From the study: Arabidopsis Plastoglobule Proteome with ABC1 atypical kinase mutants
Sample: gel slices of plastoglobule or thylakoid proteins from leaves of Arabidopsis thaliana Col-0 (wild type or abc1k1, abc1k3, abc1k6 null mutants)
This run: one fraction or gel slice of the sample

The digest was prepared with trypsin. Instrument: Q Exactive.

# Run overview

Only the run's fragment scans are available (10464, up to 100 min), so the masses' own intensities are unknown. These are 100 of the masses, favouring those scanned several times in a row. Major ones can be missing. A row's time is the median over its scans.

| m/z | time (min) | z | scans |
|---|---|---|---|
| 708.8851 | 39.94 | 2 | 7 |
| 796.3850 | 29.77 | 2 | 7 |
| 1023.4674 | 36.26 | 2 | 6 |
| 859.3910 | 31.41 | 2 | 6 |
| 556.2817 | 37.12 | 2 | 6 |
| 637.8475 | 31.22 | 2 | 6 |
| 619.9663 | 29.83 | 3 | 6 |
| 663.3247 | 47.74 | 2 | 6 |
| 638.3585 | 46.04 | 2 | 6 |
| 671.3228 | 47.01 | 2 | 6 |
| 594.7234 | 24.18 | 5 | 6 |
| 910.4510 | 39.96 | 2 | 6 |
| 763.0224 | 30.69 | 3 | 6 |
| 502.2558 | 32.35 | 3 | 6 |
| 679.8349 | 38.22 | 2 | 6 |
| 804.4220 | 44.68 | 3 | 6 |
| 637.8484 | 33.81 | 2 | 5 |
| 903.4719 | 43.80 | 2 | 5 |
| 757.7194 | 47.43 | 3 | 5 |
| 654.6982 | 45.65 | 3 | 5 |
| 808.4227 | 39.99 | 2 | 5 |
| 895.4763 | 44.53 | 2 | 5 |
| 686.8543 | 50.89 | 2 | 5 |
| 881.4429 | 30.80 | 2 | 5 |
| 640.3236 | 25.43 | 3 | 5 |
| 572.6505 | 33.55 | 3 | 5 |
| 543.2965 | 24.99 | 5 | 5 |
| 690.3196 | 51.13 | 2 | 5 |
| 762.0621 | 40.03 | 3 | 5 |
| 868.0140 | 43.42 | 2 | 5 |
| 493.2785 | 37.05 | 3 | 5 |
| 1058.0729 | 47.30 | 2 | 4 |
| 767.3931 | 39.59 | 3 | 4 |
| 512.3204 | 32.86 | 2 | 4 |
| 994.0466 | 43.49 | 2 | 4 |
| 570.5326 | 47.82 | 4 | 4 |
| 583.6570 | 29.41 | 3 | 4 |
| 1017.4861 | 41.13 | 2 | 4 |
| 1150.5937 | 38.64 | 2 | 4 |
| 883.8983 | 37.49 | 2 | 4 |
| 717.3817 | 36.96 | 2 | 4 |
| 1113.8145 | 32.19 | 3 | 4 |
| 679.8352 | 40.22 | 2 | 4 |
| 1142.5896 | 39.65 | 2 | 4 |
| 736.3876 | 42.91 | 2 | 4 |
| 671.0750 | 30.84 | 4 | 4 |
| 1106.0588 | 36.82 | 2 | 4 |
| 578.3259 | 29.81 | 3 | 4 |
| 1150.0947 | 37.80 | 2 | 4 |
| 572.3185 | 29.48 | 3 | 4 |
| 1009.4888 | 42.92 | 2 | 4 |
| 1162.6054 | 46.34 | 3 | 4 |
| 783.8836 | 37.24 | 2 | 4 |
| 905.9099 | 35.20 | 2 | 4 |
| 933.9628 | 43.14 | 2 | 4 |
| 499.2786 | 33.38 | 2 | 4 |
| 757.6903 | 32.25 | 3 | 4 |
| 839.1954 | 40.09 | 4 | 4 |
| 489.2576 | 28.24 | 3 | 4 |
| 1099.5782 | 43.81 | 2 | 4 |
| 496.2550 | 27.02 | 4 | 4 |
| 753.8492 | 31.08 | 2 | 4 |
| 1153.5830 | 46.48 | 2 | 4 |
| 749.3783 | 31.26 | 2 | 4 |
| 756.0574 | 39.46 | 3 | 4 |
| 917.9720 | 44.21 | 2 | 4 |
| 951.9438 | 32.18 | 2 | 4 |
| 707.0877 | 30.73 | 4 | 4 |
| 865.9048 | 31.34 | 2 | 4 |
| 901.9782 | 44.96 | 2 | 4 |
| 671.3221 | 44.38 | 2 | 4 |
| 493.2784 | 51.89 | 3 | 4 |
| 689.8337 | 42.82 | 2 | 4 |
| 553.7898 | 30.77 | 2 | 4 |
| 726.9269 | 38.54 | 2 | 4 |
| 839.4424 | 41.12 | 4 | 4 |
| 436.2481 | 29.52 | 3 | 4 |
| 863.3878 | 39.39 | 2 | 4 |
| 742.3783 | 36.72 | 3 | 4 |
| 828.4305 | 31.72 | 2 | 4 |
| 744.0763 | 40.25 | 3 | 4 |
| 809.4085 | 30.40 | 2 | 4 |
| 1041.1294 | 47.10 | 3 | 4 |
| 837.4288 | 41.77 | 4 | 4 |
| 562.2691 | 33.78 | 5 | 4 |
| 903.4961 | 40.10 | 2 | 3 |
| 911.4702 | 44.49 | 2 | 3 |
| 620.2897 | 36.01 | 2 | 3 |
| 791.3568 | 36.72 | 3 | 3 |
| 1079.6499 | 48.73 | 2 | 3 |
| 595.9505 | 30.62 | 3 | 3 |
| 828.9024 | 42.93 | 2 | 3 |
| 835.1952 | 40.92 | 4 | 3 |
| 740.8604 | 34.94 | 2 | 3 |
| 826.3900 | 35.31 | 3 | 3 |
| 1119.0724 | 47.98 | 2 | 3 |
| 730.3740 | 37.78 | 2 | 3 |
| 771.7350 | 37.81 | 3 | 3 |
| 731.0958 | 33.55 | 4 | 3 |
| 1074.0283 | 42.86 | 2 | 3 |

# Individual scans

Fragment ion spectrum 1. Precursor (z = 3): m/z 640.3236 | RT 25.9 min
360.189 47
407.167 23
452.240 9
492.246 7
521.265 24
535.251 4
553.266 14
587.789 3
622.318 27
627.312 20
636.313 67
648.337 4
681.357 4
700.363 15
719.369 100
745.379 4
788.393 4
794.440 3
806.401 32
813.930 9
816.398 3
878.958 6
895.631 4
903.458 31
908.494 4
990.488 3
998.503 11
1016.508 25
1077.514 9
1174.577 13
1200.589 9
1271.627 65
Marked peaks:
| m/z | ion |
|---|---|
| 521.27 | y5 |
| 622.32 | y6 |
| 719.37 | y7 |
| 360.19 | y7^2 |
| 806.40 | y8 |
| 903.46 | y9 |
| 990.49 | y10 |
| 1077.51 | y11 |
| 1174.58 | y12 |
| 587.79 | y12^2 |
| 1271.63 | y13 |
| 636.31 | y13^2 |
| 700.36 | y14^2 |
| 813.93 | y16^2 |
| 648.34 | b5 |
| 1016.51 | b9 |
| 1200.59 | b11 |
| 788.39 | y8-H2O |
| 627.31 | y13-H2O^2 |
| 998.50 | b9-H2O |
| 553.27 | PPSSPS internal |
ID: YENLKPPSSPSPTASSTR [99%]
Source protein: Protein TIC 62, chloroplastic (TIC62, Q8H0U5)

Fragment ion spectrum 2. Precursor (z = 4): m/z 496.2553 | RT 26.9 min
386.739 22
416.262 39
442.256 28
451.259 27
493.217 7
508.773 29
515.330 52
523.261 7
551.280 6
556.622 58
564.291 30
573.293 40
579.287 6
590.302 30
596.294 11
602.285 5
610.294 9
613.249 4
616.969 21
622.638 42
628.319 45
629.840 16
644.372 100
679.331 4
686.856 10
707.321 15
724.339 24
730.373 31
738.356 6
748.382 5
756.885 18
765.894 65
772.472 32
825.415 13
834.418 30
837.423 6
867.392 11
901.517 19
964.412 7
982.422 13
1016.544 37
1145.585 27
Marked peaks:
| m/z | ion |
|---|---|
| 416.26 | y3 |
| 515.33 | y4 |
| 644.37 | y5 |
| 772.47 | y6 |
| 386.74 | y6^2 |
| 901.52 | y7 |
| 451.26 | y7^2 |
| 1016.54 | y8 |
| 508.77 | y8^2 |
| 1145.59 | y9 |
| 573.29 | y9^2 |
| 629.84 | y10^2 |
| 686.86 | y11^2 |
| 730.37 | y12^2 |
| 765.89 | y13^2 |
| 834.42 | y14^2 |
| 556.62 | y14^3 |
| 590.30 | y15^3 |
| 628.32 | y16^3 |
| 523.26 | b5 |
| 610.29 | b6 |
| 724.34 | b7 |
| 837.42 | b8 |
| 442.26 | y7-H2O^2 |
| 564.29 | y9-H2O^2 |
| 756.89 | y13-H2O^2 |
| 825.42 | y14-H2O^2 |
| 707.32 | b7-NH3 |
ID: VNTHASNLEDEKEVLQR [99%]
Source protein: MAR-binding filament-like protein 1 (MFP1, Q9LW85)

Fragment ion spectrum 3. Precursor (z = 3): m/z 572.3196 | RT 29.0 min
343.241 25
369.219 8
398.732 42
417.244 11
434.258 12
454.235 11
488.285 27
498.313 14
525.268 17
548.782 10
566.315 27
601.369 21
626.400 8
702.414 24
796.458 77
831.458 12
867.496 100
Marked peaks:
| m/z | ion |
|---|---|
| 417.24 | y3 |
| 488.29 | y4 |
| 601.37 | y5 |
| 702.41 | y6 |
| 831.46 | y7 |
| 626.40 | b5 |
| 369.22 | b6-H2O^2 |
| 548.78 | b9-H2O^2 |
| 566.32 | precursor-H2O^3 |
ID: LRVEKEEETLALER [99%]
Source protein: SLH domain-containing protein (Q9FHB9)

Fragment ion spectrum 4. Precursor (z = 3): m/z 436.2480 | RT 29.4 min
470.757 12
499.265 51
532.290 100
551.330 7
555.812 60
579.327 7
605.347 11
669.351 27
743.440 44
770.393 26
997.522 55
Marked peaks:
| m/z | ion |
|---|---|
| 532.29 | y4 |
| 669.35 | y5 |
| 770.39 | y6 |
| 470.76 | y8^2 |
| 997.52 | y9 |
| 499.27 | y9^2 |
| 555.81 | y10^2 |
| 605.35 | y11^2 |
ID: PVIGGLTHPYPR [99%]
Source protein: Lipoxygenase 2, chloroplastic (LOX2, P38418)

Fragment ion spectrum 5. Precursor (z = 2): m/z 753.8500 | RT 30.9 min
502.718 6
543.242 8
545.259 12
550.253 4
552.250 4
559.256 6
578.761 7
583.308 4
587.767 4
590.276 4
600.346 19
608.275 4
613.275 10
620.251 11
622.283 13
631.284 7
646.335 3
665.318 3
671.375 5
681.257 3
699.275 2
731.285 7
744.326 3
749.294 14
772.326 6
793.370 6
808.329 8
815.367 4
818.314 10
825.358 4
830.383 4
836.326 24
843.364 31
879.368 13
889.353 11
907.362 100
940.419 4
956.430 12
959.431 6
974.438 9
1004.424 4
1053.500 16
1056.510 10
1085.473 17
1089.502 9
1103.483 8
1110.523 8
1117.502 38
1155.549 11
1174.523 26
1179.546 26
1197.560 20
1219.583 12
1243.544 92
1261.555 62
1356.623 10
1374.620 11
Marked peaks:
| m/z | ion |
|---|---|
| 600.35 | y6 |
| 671.38 | y7 |
| 1056.51 | y10 |
| 1219.58 | y11 |
| 699.28 | b6 |
| 836.33 | b7 |
| 907.36 | b8 |
| 1004.42 | b9 |
| 502.72 | b9^2 |
| 1117.50 | b10 |
| 559.26 | b10^2 |
| 1174.52 | b11 |
| 587.77 | b11^2 |
| 1261.56 | b12 |
| 631.28 | b12^2 |
| 1374.62 | b13 |
| 583.31 | y6-NH3 |
| 681.26 | b6-H2O |
| 772.33 | b7-CH4SO |
| 818.31 | b7-H2O |
| 843.36 | b8-CH4SO |
| 889.35 | b8-H2O |
| 940.42 | b9-CH4SO |
| 1053.50 | b10-CH4SO |
| 550.25 | b10-H2O^2 |
| 1110.52 | b11-CH4SO |
| 578.76 | b11-H2O^2 |
| 1197.56 | b12-CH4SO |
| 1243.54 | b12-H2O |
| 622.28 | b12-H2O^2 |
| 1356.62 | b13-H2O |
| 808.33 | a7 |
| 879.37 | a8 |
| 1089.50 | a10 |
ID: SAEYM(+15.99)THAPLGSLN [99%]
Source protein: Photosystem II CP43 reaction center protein (psbC, P56778)

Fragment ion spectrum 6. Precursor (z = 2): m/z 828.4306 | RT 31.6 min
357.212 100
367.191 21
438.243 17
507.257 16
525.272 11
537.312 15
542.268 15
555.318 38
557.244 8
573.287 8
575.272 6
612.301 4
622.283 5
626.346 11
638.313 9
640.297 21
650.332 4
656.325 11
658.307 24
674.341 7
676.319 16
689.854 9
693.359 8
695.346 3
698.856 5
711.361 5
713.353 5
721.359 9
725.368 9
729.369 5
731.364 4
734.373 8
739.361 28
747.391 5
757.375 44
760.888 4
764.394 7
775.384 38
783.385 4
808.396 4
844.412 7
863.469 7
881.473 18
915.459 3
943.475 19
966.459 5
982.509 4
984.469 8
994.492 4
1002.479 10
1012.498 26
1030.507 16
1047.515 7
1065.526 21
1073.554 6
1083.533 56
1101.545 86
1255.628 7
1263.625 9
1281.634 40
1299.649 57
Marked peaks:
| m/z | ion |
|---|---|
| 357.21 | y4 |
| 555.32 | y6 |
| 626.35 | y7 |
| 881.47 | y10 |
| 982.51 | y11 |
| 573.29 | b6 |
| 674.34 | b7 |
| 775.38 | b8 |
| 943.48 | b10 |
| 1030.51 | b11 |
| 1101.55 | b12 |
| 1299.65 | b14 |
| 537.31 | y6-H2O |
| 863.47 | y10-H2O |
| 656.33 | b7-H2O |
| 757.38 | b8-H2O |
| 1012.50 | b11-H2O |
| 1083.53 | b12-H2O |
| 1281.63 | b14-H2O |
| 747.39 | a8 |
| 1073.55 | a12 |
| 575.27 | PSSTTT internal |
ID: VPSSTTTTPASAPTPAAV [90%]
Source protein: ATP-dependent zinc metalloprotease FTSH 2, chloroplastic (FTSH2, O80860)

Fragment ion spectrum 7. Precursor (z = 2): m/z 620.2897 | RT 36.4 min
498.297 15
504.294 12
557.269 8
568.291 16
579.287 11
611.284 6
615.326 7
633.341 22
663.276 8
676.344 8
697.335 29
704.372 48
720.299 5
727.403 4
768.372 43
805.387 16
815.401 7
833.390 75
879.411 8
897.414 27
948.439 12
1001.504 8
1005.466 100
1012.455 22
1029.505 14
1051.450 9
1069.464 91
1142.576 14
Marked peaks:
| m/z | ion |
|---|---|
| 568.29 | y4 |
| 697.34 | y5 |
| 768.37 | y6 |
| 897.41 | y7 |
| 1069.46 | y9 |
| 504.29 | y4-CH4SO |
| 633.34 | y5-CH4SO |
| 704.37 | y6-CH4SO |
| 879.41 | y7-H2O |
| 948.44 | y8-CH4SO |
| 1005.47 | y9-CH4SO |
| 1051.45 | y9-H2O |
| 611.28 | precursor-H2O^2 |
ID: GLGDEAEM(+15.99)VFR [99%]
Source protein: Pentatricopeptide repeat-containing protein At1g74850, chloroplastic (PTAC2, Q9S7Q2)

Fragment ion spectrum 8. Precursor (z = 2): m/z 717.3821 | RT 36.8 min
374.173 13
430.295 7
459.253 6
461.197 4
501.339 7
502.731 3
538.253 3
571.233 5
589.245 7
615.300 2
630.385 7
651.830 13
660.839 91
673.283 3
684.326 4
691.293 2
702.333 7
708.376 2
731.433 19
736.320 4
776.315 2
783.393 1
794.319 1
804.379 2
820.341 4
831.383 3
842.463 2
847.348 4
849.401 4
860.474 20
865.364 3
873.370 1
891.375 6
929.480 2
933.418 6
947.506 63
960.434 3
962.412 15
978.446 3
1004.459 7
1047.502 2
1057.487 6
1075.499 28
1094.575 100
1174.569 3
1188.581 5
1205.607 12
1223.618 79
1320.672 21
Marked peaks:
| m/z | ion |
|---|---|
| 501.34 | y5 |
| 630.39 | y6 |
| 731.43 | y7 |
| 860.47 | y8 |
| 947.51 | y9 |
| 1094.58 | y10 |
| 1223.62 | y11 |
| 1320.67 | y12 |
| 660.84 | y12^2 |
| 804.38 | b7 |
| 933.42 | b8 |
| 1004.46 | b9 |
| 1075.50 | b10 |
| 1188.58 | b11 |
| 842.46 | y8-H2O |
| 1205.61 | y11-H2O |
| 651.83 | y12-H2O^2 |
| 1057.49 | b10-H2O |
| 1047.50 | a10 |
| 708.38 | precursor-H2O^2 |
| 374.17 | PEF internal |
| 691.29 | PEFSET internal |
ID: LPEFSETEAALVK [99%]
Source protein: Myrosinase 1 (TGG1, P37702)

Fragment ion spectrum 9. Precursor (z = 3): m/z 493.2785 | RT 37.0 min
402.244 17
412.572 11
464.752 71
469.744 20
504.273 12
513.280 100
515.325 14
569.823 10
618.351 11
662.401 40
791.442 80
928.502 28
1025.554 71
Marked peaks:
| m/z | ion |
|---|---|
| 402.24 | y3 |
| 515.33 | y4 |
| 662.40 | y5 |
| 791.44 | y6 |
| 928.50 | y7 |
| 464.75 | y7^2 |
| 1025.55 | y8 |
| 513.28 | y8^2 |
| 569.82 | y9^2 |
| 618.35 | y10^2 |
| 412.57 | y10^3 |
| 504.27 | y8-H2O^2 |
ID: EIPLPHEFILNR [99%]
Source protein: Photosystem I P700 chlorophyll a apoprotein A1 (psaA, P56766)

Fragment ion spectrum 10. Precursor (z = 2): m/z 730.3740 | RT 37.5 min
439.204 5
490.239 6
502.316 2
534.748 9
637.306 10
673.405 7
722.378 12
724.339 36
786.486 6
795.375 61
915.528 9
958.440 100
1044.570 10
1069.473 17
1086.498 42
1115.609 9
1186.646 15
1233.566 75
Marked peaks:
| m/z | ion |
|---|---|
| 490.24 | y4 |
| 637.31 | y5 |
| 724.34 | y6 |
| 795.38 | y7 |
| 958.44 | y8 |
| 1086.50 | y9 |
| 1233.57 | y10 |
| 1069.47 | y9-NH3 |
| 534.75 | y9-H2O^2 |
ID: LIFQYASFNNSR [99%]
Source protein: Photosystem II protein D1 (psbA, P83755)

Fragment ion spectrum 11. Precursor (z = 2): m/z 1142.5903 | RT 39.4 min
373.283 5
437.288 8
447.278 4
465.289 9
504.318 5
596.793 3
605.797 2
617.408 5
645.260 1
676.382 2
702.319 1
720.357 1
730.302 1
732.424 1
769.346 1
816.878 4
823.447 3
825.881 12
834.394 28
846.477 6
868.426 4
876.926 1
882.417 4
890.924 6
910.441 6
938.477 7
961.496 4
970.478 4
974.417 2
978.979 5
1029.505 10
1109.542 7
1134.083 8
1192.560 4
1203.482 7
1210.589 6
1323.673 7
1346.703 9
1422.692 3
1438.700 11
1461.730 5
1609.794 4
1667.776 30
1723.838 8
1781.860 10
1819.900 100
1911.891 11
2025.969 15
Marked peaks:
| m/z | ion |
|---|---|
| 373.28 | y3 |
| 504.32 | y4 |
| 617.41 | y5 |
| 846.48 | y7 |
| 961.50 | y8 |
| 1346.70 | y12 |
| 1461.73 | y13 |
| 1819.90 | y16 |
| 910.44 | y16^2 |
| 978.98 | y17^2 |
| 1029.51 | y18^2 |
| 465.29 | b4 |
| 676.38 | b6 |
| 823.45 | b7 |
| 938.48 | b8 |
| 1109.54 | b10 |
| 1210.59 | b11 |
| 605.80 | b11^2 |
| 1323.67 | b12 |
| 1438.70 | b13 |
| 1667.78 | b15 |
| 834.39 | b15^2 |
| 890.92 | b16^2 |
| 1911.89 | b17 |
| 970.48 | y17-NH3^2 |
| 447.28 | b4-H2O |
| 596.79 | b11-H2O^2 |
| 825.88 | b15-NH3^2 |
| 882.42 | b16-NH3^2 |
| 437.29 | a4 |
| 1134.08 | precursor-NH3^2 |
ID: IITHPNFN(+0.98)GNTLDNDIMLIK [99%]
Source protein: Trypsin (P00761, Sus scrofa), a common contaminant

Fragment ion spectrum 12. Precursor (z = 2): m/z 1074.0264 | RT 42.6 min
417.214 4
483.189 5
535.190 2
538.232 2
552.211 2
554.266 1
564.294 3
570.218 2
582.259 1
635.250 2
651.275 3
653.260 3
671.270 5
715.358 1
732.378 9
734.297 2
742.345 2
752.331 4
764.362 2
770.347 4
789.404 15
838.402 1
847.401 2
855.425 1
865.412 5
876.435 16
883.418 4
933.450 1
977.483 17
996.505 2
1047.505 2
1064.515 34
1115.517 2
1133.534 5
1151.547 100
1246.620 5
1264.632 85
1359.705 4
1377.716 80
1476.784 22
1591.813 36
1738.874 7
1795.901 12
Marked peaks:
| m/z | ion |
|---|---|
| 564.29 | y5 |
| 732.38 | y7 |
| 789.40 | y8 |
| 876.44 | y9 |
| 977.48 | y10 |
| 1064.52 | y11 |
| 1151.55 | y12 |
| 1264.63 | y13 |
| 1377.72 | y14 |
| 1476.78 | y15 |
| 1591.81 | y16 |
| 1738.87 | y17 |
| 1795.90 | y18 |
| 671.27 | b6 |
| 883.42 | b8 |
| 996.51 | b9 |
| 715.36 | y7-NH3 |
| 1133.53 | y12-H2O |
| 1246.62 | y13-H2O |
| 1359.71 | y14-H2O |
| 538.23 | b5-H2O |
| 653.26 | b6-H2O |
| 752.33 | b7-H2O |
| 865.41 | b8-H2O |
| 855.43 | a8 |
| 483.19 | YGFD internal |
ID: TSYGFDVLLSSTSGPAFNAGR [99%]
Source protein: Photosystem I P700 chlorophyll a apoprotein A2 (psaB, P56767)

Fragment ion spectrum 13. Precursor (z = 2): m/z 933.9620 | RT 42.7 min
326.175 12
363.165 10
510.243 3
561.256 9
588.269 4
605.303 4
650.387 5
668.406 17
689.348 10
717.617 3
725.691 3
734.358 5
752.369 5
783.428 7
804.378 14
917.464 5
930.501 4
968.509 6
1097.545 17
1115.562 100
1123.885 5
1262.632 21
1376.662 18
Marked peaks:
| m/z | ion |
|---|---|
| 561.26 | y5 |
| 689.35 | y6 |
| 804.38 | y7 |
| 917.46 | y8 |
| 1115.56 | y10 |
| 1262.63 | y11 |
| 1376.66 | y12 |
| 605.30 | b5 |
| 752.37 | b6 |
| 1097.55 | y10-H2O |
| 326.18 | b3-H2O |
| 588.27 | b5-NH3 |
| 734.36 | b6-H2O |
| 668.41 | PTIDKL internal |
ID: EITFNFPTIDKLDGQE [90%]
Source protein: Ribulose bisphosphate carboxylase large chain (rbcL, O03042)

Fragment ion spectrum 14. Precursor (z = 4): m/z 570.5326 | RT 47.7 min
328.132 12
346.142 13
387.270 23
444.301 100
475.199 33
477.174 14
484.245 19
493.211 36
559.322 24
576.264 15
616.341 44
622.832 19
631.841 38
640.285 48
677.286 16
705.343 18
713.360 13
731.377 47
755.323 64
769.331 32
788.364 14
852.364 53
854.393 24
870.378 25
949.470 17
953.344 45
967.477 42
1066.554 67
Marked peaks:
| m/z | ion |
|---|---|
| 387.27 | y3 |
| 444.30 | y4 |
| 559.32 | y5 |
| 616.34 | y6 |
| 755.32 | y7 |
| 854.39 | y8 |
| 967.48 | y9 |
| 484.25 | y9^2 |
| 1066.55 | y10 |
| 631.84 | y12^2 |
| 346.14 | b3 |
| 493.21 | b4 |
| 640.29 | b5 |
| 769.33 | b6 |
| 870.38 | b7 |
| 949.47 | y9-H2O |
| 622.83 | y12-H2O^2 |
| 328.13 | b3-H2O |
| 475.20 | b4-H2O |
| 852.36 | b7-H2O |
ID: M(+15.99)PTFFETFPVVLVDGDGIVR with an aluminium ion in place of three protons (+23.958 Da) (unlocalised) [85%] or something unlisted [15%]
Source protein: Photosystem II CP47 reaction center protein (psbB, P56777)

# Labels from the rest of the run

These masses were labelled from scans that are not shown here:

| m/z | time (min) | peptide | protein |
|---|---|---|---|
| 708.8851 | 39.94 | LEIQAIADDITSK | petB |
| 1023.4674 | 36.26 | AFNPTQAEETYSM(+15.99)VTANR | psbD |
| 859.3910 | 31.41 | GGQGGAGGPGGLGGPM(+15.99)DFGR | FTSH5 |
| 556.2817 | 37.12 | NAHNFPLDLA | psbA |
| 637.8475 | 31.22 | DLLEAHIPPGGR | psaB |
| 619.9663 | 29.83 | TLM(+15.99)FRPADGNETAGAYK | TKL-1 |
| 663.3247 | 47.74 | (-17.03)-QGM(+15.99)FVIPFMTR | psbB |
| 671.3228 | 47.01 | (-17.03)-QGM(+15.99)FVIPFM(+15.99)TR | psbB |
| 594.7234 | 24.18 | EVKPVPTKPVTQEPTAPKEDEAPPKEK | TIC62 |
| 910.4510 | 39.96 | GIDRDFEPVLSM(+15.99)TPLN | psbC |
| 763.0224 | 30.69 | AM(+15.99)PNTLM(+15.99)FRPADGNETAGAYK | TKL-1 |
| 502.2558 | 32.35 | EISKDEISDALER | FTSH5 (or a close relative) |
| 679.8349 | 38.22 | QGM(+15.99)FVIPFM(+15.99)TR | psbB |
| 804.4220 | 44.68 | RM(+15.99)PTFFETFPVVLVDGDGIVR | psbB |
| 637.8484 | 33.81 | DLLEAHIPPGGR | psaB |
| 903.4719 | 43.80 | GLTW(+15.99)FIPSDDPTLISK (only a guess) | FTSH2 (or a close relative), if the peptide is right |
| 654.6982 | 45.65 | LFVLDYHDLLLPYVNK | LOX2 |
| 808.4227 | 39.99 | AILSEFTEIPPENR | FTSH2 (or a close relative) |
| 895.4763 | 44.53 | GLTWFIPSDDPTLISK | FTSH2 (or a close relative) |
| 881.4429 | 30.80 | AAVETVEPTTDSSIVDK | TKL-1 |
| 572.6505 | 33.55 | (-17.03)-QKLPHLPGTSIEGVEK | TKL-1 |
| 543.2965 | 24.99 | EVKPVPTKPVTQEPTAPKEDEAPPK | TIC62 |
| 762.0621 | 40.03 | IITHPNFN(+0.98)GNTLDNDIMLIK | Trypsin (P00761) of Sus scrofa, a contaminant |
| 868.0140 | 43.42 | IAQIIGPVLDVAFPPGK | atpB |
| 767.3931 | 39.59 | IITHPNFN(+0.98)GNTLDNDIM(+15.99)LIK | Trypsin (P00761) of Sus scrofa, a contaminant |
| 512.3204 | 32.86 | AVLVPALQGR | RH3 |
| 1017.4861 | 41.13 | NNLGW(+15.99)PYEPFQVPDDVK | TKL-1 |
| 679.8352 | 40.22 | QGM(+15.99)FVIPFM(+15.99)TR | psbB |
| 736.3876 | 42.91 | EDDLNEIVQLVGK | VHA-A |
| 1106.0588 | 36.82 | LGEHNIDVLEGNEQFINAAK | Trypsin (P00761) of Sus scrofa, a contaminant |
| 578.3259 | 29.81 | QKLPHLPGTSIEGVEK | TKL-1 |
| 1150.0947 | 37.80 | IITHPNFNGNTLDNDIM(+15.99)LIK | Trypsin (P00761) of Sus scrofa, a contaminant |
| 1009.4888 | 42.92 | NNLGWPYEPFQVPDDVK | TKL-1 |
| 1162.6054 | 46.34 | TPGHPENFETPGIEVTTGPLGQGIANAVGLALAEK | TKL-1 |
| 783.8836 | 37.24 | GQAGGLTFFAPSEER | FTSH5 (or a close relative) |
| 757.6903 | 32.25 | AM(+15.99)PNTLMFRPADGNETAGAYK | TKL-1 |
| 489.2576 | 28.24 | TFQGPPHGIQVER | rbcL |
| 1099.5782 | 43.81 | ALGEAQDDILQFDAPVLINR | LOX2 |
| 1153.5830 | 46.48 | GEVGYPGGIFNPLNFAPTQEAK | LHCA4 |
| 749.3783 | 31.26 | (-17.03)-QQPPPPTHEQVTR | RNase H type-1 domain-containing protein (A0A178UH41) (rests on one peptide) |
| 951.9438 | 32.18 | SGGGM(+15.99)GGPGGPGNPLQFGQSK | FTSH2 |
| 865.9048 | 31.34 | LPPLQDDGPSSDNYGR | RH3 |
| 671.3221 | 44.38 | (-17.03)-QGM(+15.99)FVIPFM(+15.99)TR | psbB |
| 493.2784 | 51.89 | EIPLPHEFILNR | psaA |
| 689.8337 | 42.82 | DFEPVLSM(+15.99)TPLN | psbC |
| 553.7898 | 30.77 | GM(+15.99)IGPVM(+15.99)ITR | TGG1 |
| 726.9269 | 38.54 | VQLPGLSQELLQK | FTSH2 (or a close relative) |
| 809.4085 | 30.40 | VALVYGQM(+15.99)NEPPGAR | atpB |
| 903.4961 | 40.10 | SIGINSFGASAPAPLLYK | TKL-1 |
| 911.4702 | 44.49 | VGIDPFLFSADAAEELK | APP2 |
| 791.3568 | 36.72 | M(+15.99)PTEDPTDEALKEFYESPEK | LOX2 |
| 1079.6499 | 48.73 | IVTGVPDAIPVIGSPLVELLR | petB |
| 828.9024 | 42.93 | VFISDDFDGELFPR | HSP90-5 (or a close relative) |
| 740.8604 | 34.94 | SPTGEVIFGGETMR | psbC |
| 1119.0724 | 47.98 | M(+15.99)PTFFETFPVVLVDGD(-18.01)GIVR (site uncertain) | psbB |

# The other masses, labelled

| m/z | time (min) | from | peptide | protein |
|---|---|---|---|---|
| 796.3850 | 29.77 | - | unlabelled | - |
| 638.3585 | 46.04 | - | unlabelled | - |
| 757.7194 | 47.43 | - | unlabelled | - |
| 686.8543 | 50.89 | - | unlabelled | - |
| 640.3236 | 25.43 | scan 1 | YENLKPPSSPSPTASSTR | TIC62 |
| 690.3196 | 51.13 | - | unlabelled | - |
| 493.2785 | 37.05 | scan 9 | EIPLPHEFILNR | psaA |
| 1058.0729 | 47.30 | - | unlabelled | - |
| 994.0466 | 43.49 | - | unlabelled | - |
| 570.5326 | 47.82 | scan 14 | M(+15.99)PTFFETFPVVLVDGDGIVR + an aluminium ion in place of three protons (+23.958 Da) (site open) | psbB |
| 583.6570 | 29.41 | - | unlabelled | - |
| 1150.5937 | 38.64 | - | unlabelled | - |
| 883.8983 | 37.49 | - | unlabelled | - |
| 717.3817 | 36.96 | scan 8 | LPEFSETEAALVK | TGG1 |
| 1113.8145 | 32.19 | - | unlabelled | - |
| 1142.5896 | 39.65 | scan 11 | IITHPNFN(+0.98)GNTLDNDIMLIK | Trypsin (P00761) of Sus scrofa, a contaminant |
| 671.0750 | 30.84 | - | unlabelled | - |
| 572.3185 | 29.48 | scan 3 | LRVEKEEETLALER | SLH domain-containing protein (Q9FHB9) |
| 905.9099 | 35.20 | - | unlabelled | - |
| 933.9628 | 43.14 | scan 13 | EITFNFPTIDKLDGQE | rbcL |
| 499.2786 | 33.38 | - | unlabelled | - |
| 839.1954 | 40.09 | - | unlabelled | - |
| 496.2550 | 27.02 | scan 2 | VNTHASNLEDEKEVLQR | MFP1 |
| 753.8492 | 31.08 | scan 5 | SAEYM(+15.99)THAPLGSLN | psbC |
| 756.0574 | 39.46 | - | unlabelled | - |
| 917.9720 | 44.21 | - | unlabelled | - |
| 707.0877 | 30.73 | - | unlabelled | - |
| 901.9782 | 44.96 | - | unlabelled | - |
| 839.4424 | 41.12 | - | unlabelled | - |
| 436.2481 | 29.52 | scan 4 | PVIGGLTHPYPR | LOX2 |
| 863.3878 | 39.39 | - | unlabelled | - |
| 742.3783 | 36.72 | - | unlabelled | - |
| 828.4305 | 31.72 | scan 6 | VPSSTTTTPASAPTPAAV | FTSH2 |
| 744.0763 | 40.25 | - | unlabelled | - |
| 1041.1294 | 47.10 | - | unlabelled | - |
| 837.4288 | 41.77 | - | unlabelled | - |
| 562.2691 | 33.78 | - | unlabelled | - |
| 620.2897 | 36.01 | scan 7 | GLGDEAEM(+15.99)VFR | PTAC2 |
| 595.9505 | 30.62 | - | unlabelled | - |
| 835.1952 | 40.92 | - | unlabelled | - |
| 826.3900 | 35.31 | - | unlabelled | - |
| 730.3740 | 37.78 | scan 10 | LIFQYASFNNSR | psbA |
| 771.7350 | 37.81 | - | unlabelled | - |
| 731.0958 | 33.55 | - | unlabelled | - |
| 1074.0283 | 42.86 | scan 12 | TSYGFDVLLSSTSGPAFNAGR | psaB |

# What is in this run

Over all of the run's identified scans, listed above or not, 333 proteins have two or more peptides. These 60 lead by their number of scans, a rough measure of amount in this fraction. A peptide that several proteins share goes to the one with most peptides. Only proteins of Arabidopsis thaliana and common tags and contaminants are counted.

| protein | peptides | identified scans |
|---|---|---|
| Trypsin (P00761, Sus scrofa), a common contaminant | 23 | 341 |
| Photosystem II CP47 reaction center protein (psbB, P56777) | 35 | 264 |
| Transketolase-1, chloroplastic (TKL-1, Q8RWV0) | 55 | 197 |
| ATP-dependent zinc metalloprotease FTSH 5, chloroplastic (FTSH5, Q9FH02) | 31 | 124 |
| Lipoxygenase 2, chloroplastic (LOX2, P38418) | 36 | 109 |
| ATP-dependent zinc metalloprotease FTSH 2, chloroplastic (FTSH2, O80860) | 36 | 109 |
| Photosystem II CP43 reaction center protein (psbC, P56778) | 23 | 103 |
| Heat shock 70 kDa protein 6, chloroplastic (HSP70-6, Q9STW6) | 30 | 68 |
| Protein TIC 62, chloroplastic (TIC62, Q8H0U5) | 26 | 68 |
| Heat shock protein 90-5, chloroplastic (HSP90-5, Q9SIF2) | 33 | 64 |
| Photosystem I P700 chlorophyll a apoprotein A1 (psaA, P56766) | 22 | 61 |
| Photosystem I P700 chlorophyll a apoprotein A2 (psaB, P56767) | 15 | 53 |
| Photosystem II D2 protein (psbD, P56761) | 14 | 53 |
| MAR-binding filament-like protein 1 (MFP1, Q9LW85) | 22 | 50 |
| Alpha-glucan phosphorylase 2, cytosolic (PHS2, Q9SD76) | 28 | 49 |
| ATP synthase subunit beta, chloroplastic (atpB, P19366) | 14 | 47 |
| Myrosinase 1 (TGG1, P37702) | 18 | 44 |
| Ribulose bisphosphate carboxylase large chain (rbcL, O03042) | 17 | 37 |
| Chaperone protein ClpC1, chloroplastic (CLPC1, Q9FI56) | 26 | 35 |
| Acetyl-coenzyme A carboxylase carboxyl transferase subunit alpha, chloroplastic (CAC3, Q9LD43) | 25 | 34 |
| Elongation factor G, chloroplastic (CPEFG, Q9SI75) | 19 | 34 |
| Heat shock 70 kDa protein 1 (HSP70-1, P22953) | 18 | 34 |
| Ribulose bisphosphate carboxylase/oxygenase activase, chloroplastic (RCA, P10896) | 13 | 33 |
| Ferredoxin-dependent glutamate synthase 1, chloroplastic/mitochondrial (GLU1, Q9ZNZ7) | 27 | 32 |
| Polyprotein of EF-Ts, chloroplastic (PETs, Q9SZD6) | 21 | 32 |
| V-type proton ATPase catalytic subunit A (VHA-A, O23654) | 20 | 30 |
| DEAD-box ATP-dependent RNA helicase 3, chloroplastic (RH3, Q8L7S8) | 16 | 29 |
| Protein TOC75-3, chloroplastic (TOC75-3, Q9STE8) | 17 | 28 |
| Long-chain-fatty-acid--[acyl-carrier-protein] ligase AEE15, chloroplastic (AAE15, Q8W471) | 16 | 27 |
| 4-hydroxy-3-methylbut-2-en-1-yl diphosphate synthase (ferredoxin), chloroplastic (ISPG, F4K0E8) | 14 | 27 |
| ATP synthase subunit alpha, chloroplastic (atpA, P56757) | 11 | 27 |
| 5-methyltetrahydropteroyltriglutamate--homocysteine methyltransferase 1 (MS1, O50008) | 13 | 24 |
| Putative elongation factor TypA-like SVR3, chloroplastic (SVR3, F4K410) | 13 | 23 |
| Heat shock 70 kDa protein BIP1 (BIP1, Q9LKR3) (or a close relative) | 11 | 23 |
| Photosystem II protein D1 (psbA, P83755) | 7 | 23 |
| Glycine dehydrogenase (decarboxylating) 1, mitochondrial (GLDP1, Q94B78) | 16 | 22 |
| Zeaxanthin epoxidase, chloroplastic (ZEP, Q9FGC7) | 13 | 22 |
| 1,4-alpha-glucan-branching enzyme 2-2, chloroplastic/amyloplastic (SBE2.2, Q9LZS3) | 18 | 21 |
| Protein PLASTID TRANSCRIPTIONALLY ACTIVE 16, chloroplastic (PTAC16, Q9STF2) | 16 | 21 |
| ATP-dependent zinc metalloprotease FTSH 1, chloroplastic (FTSH1, Q39102) | 9 | 21 |
| Protein translocase subunit SECA1, chloroplastic (SECA1, Q9SYI0) | 16 | 20 |
| Organellar oligopeptidase A, chloroplastic/mitochondrial (OOP, Q94AM1) | 14 | 20 |
| Protein ACTIVITY OF BC1 COMPLEX KINASE 8, chloroplastic (ABC1K8, Q93Y08) | 16 | 19 |
| NADH dehydrogenase [ubiquinone] iron-sulfur protein 1, mitochondrial (EMB1467, Q9FGI6) | 15 | 19 |
| Probable transmembrane GTPase FZO-like, chloroplastic (FZL, Q1KPV0) | 17 | 18 |
| Peroxisomal fatty acid beta-oxidation multifunctional protein AIM1 (AIM1, Q9ZPI6) | 11 | 18 |
| Heat shock protein 90-2 (HSP90-2, P55737) | 14 | 17 |
| hypothetical protein (AT9943_LOCUS14067, A0A7G2ESL0) | 13 | 17 |
| Heat shock 70 kDa protein 10, mitochondrial (HSP70-10, Q9LDZ0) | 10 | 17 |
| Mitochondrial Rho GTPase 1 (MIRO1, Q8RXF8) | 13 | 16 |
| Ribonuclease J (RNJ, Q84W56) | 13 | 15 |
| Long chain acyl-CoA synthetase 9, chloroplastic (LACS9, Q9CAP8) | 12 | 14 |
| Allene oxide synthase, chloroplastic (CYP74A, Q96242) | 12 | 14 |
| Phospholipase D alpha 1 (PLDALPHA1, Q38882) | 11 | 14 |
| Putative ion channel POLLUX-like 1 (At5g02940, Q8VZM7) | 11 | 14 |
| Bifunctional aspartokinase/homoserine dehydrogenase 1, chloroplastic (AKHSDH1, Q9SA18) | 10 | 14 |
| Heat shock 70 kDa protein 7, chloroplastic (HSP70-7, Q9LTX9) | 7 | 14 |
| ATP-dependent zinc metalloprotease FTSH 8, chloroplastic (FTSH8, Q8W585) | 7 | 14 |
| Rhodanese-like domain-containing protein 4, chloroplastic (STR4, Q9M158) | 9 | 13 |
| Nucleolar protein 56 (At1g56110, A0A178WNA8) | 8 | 13 |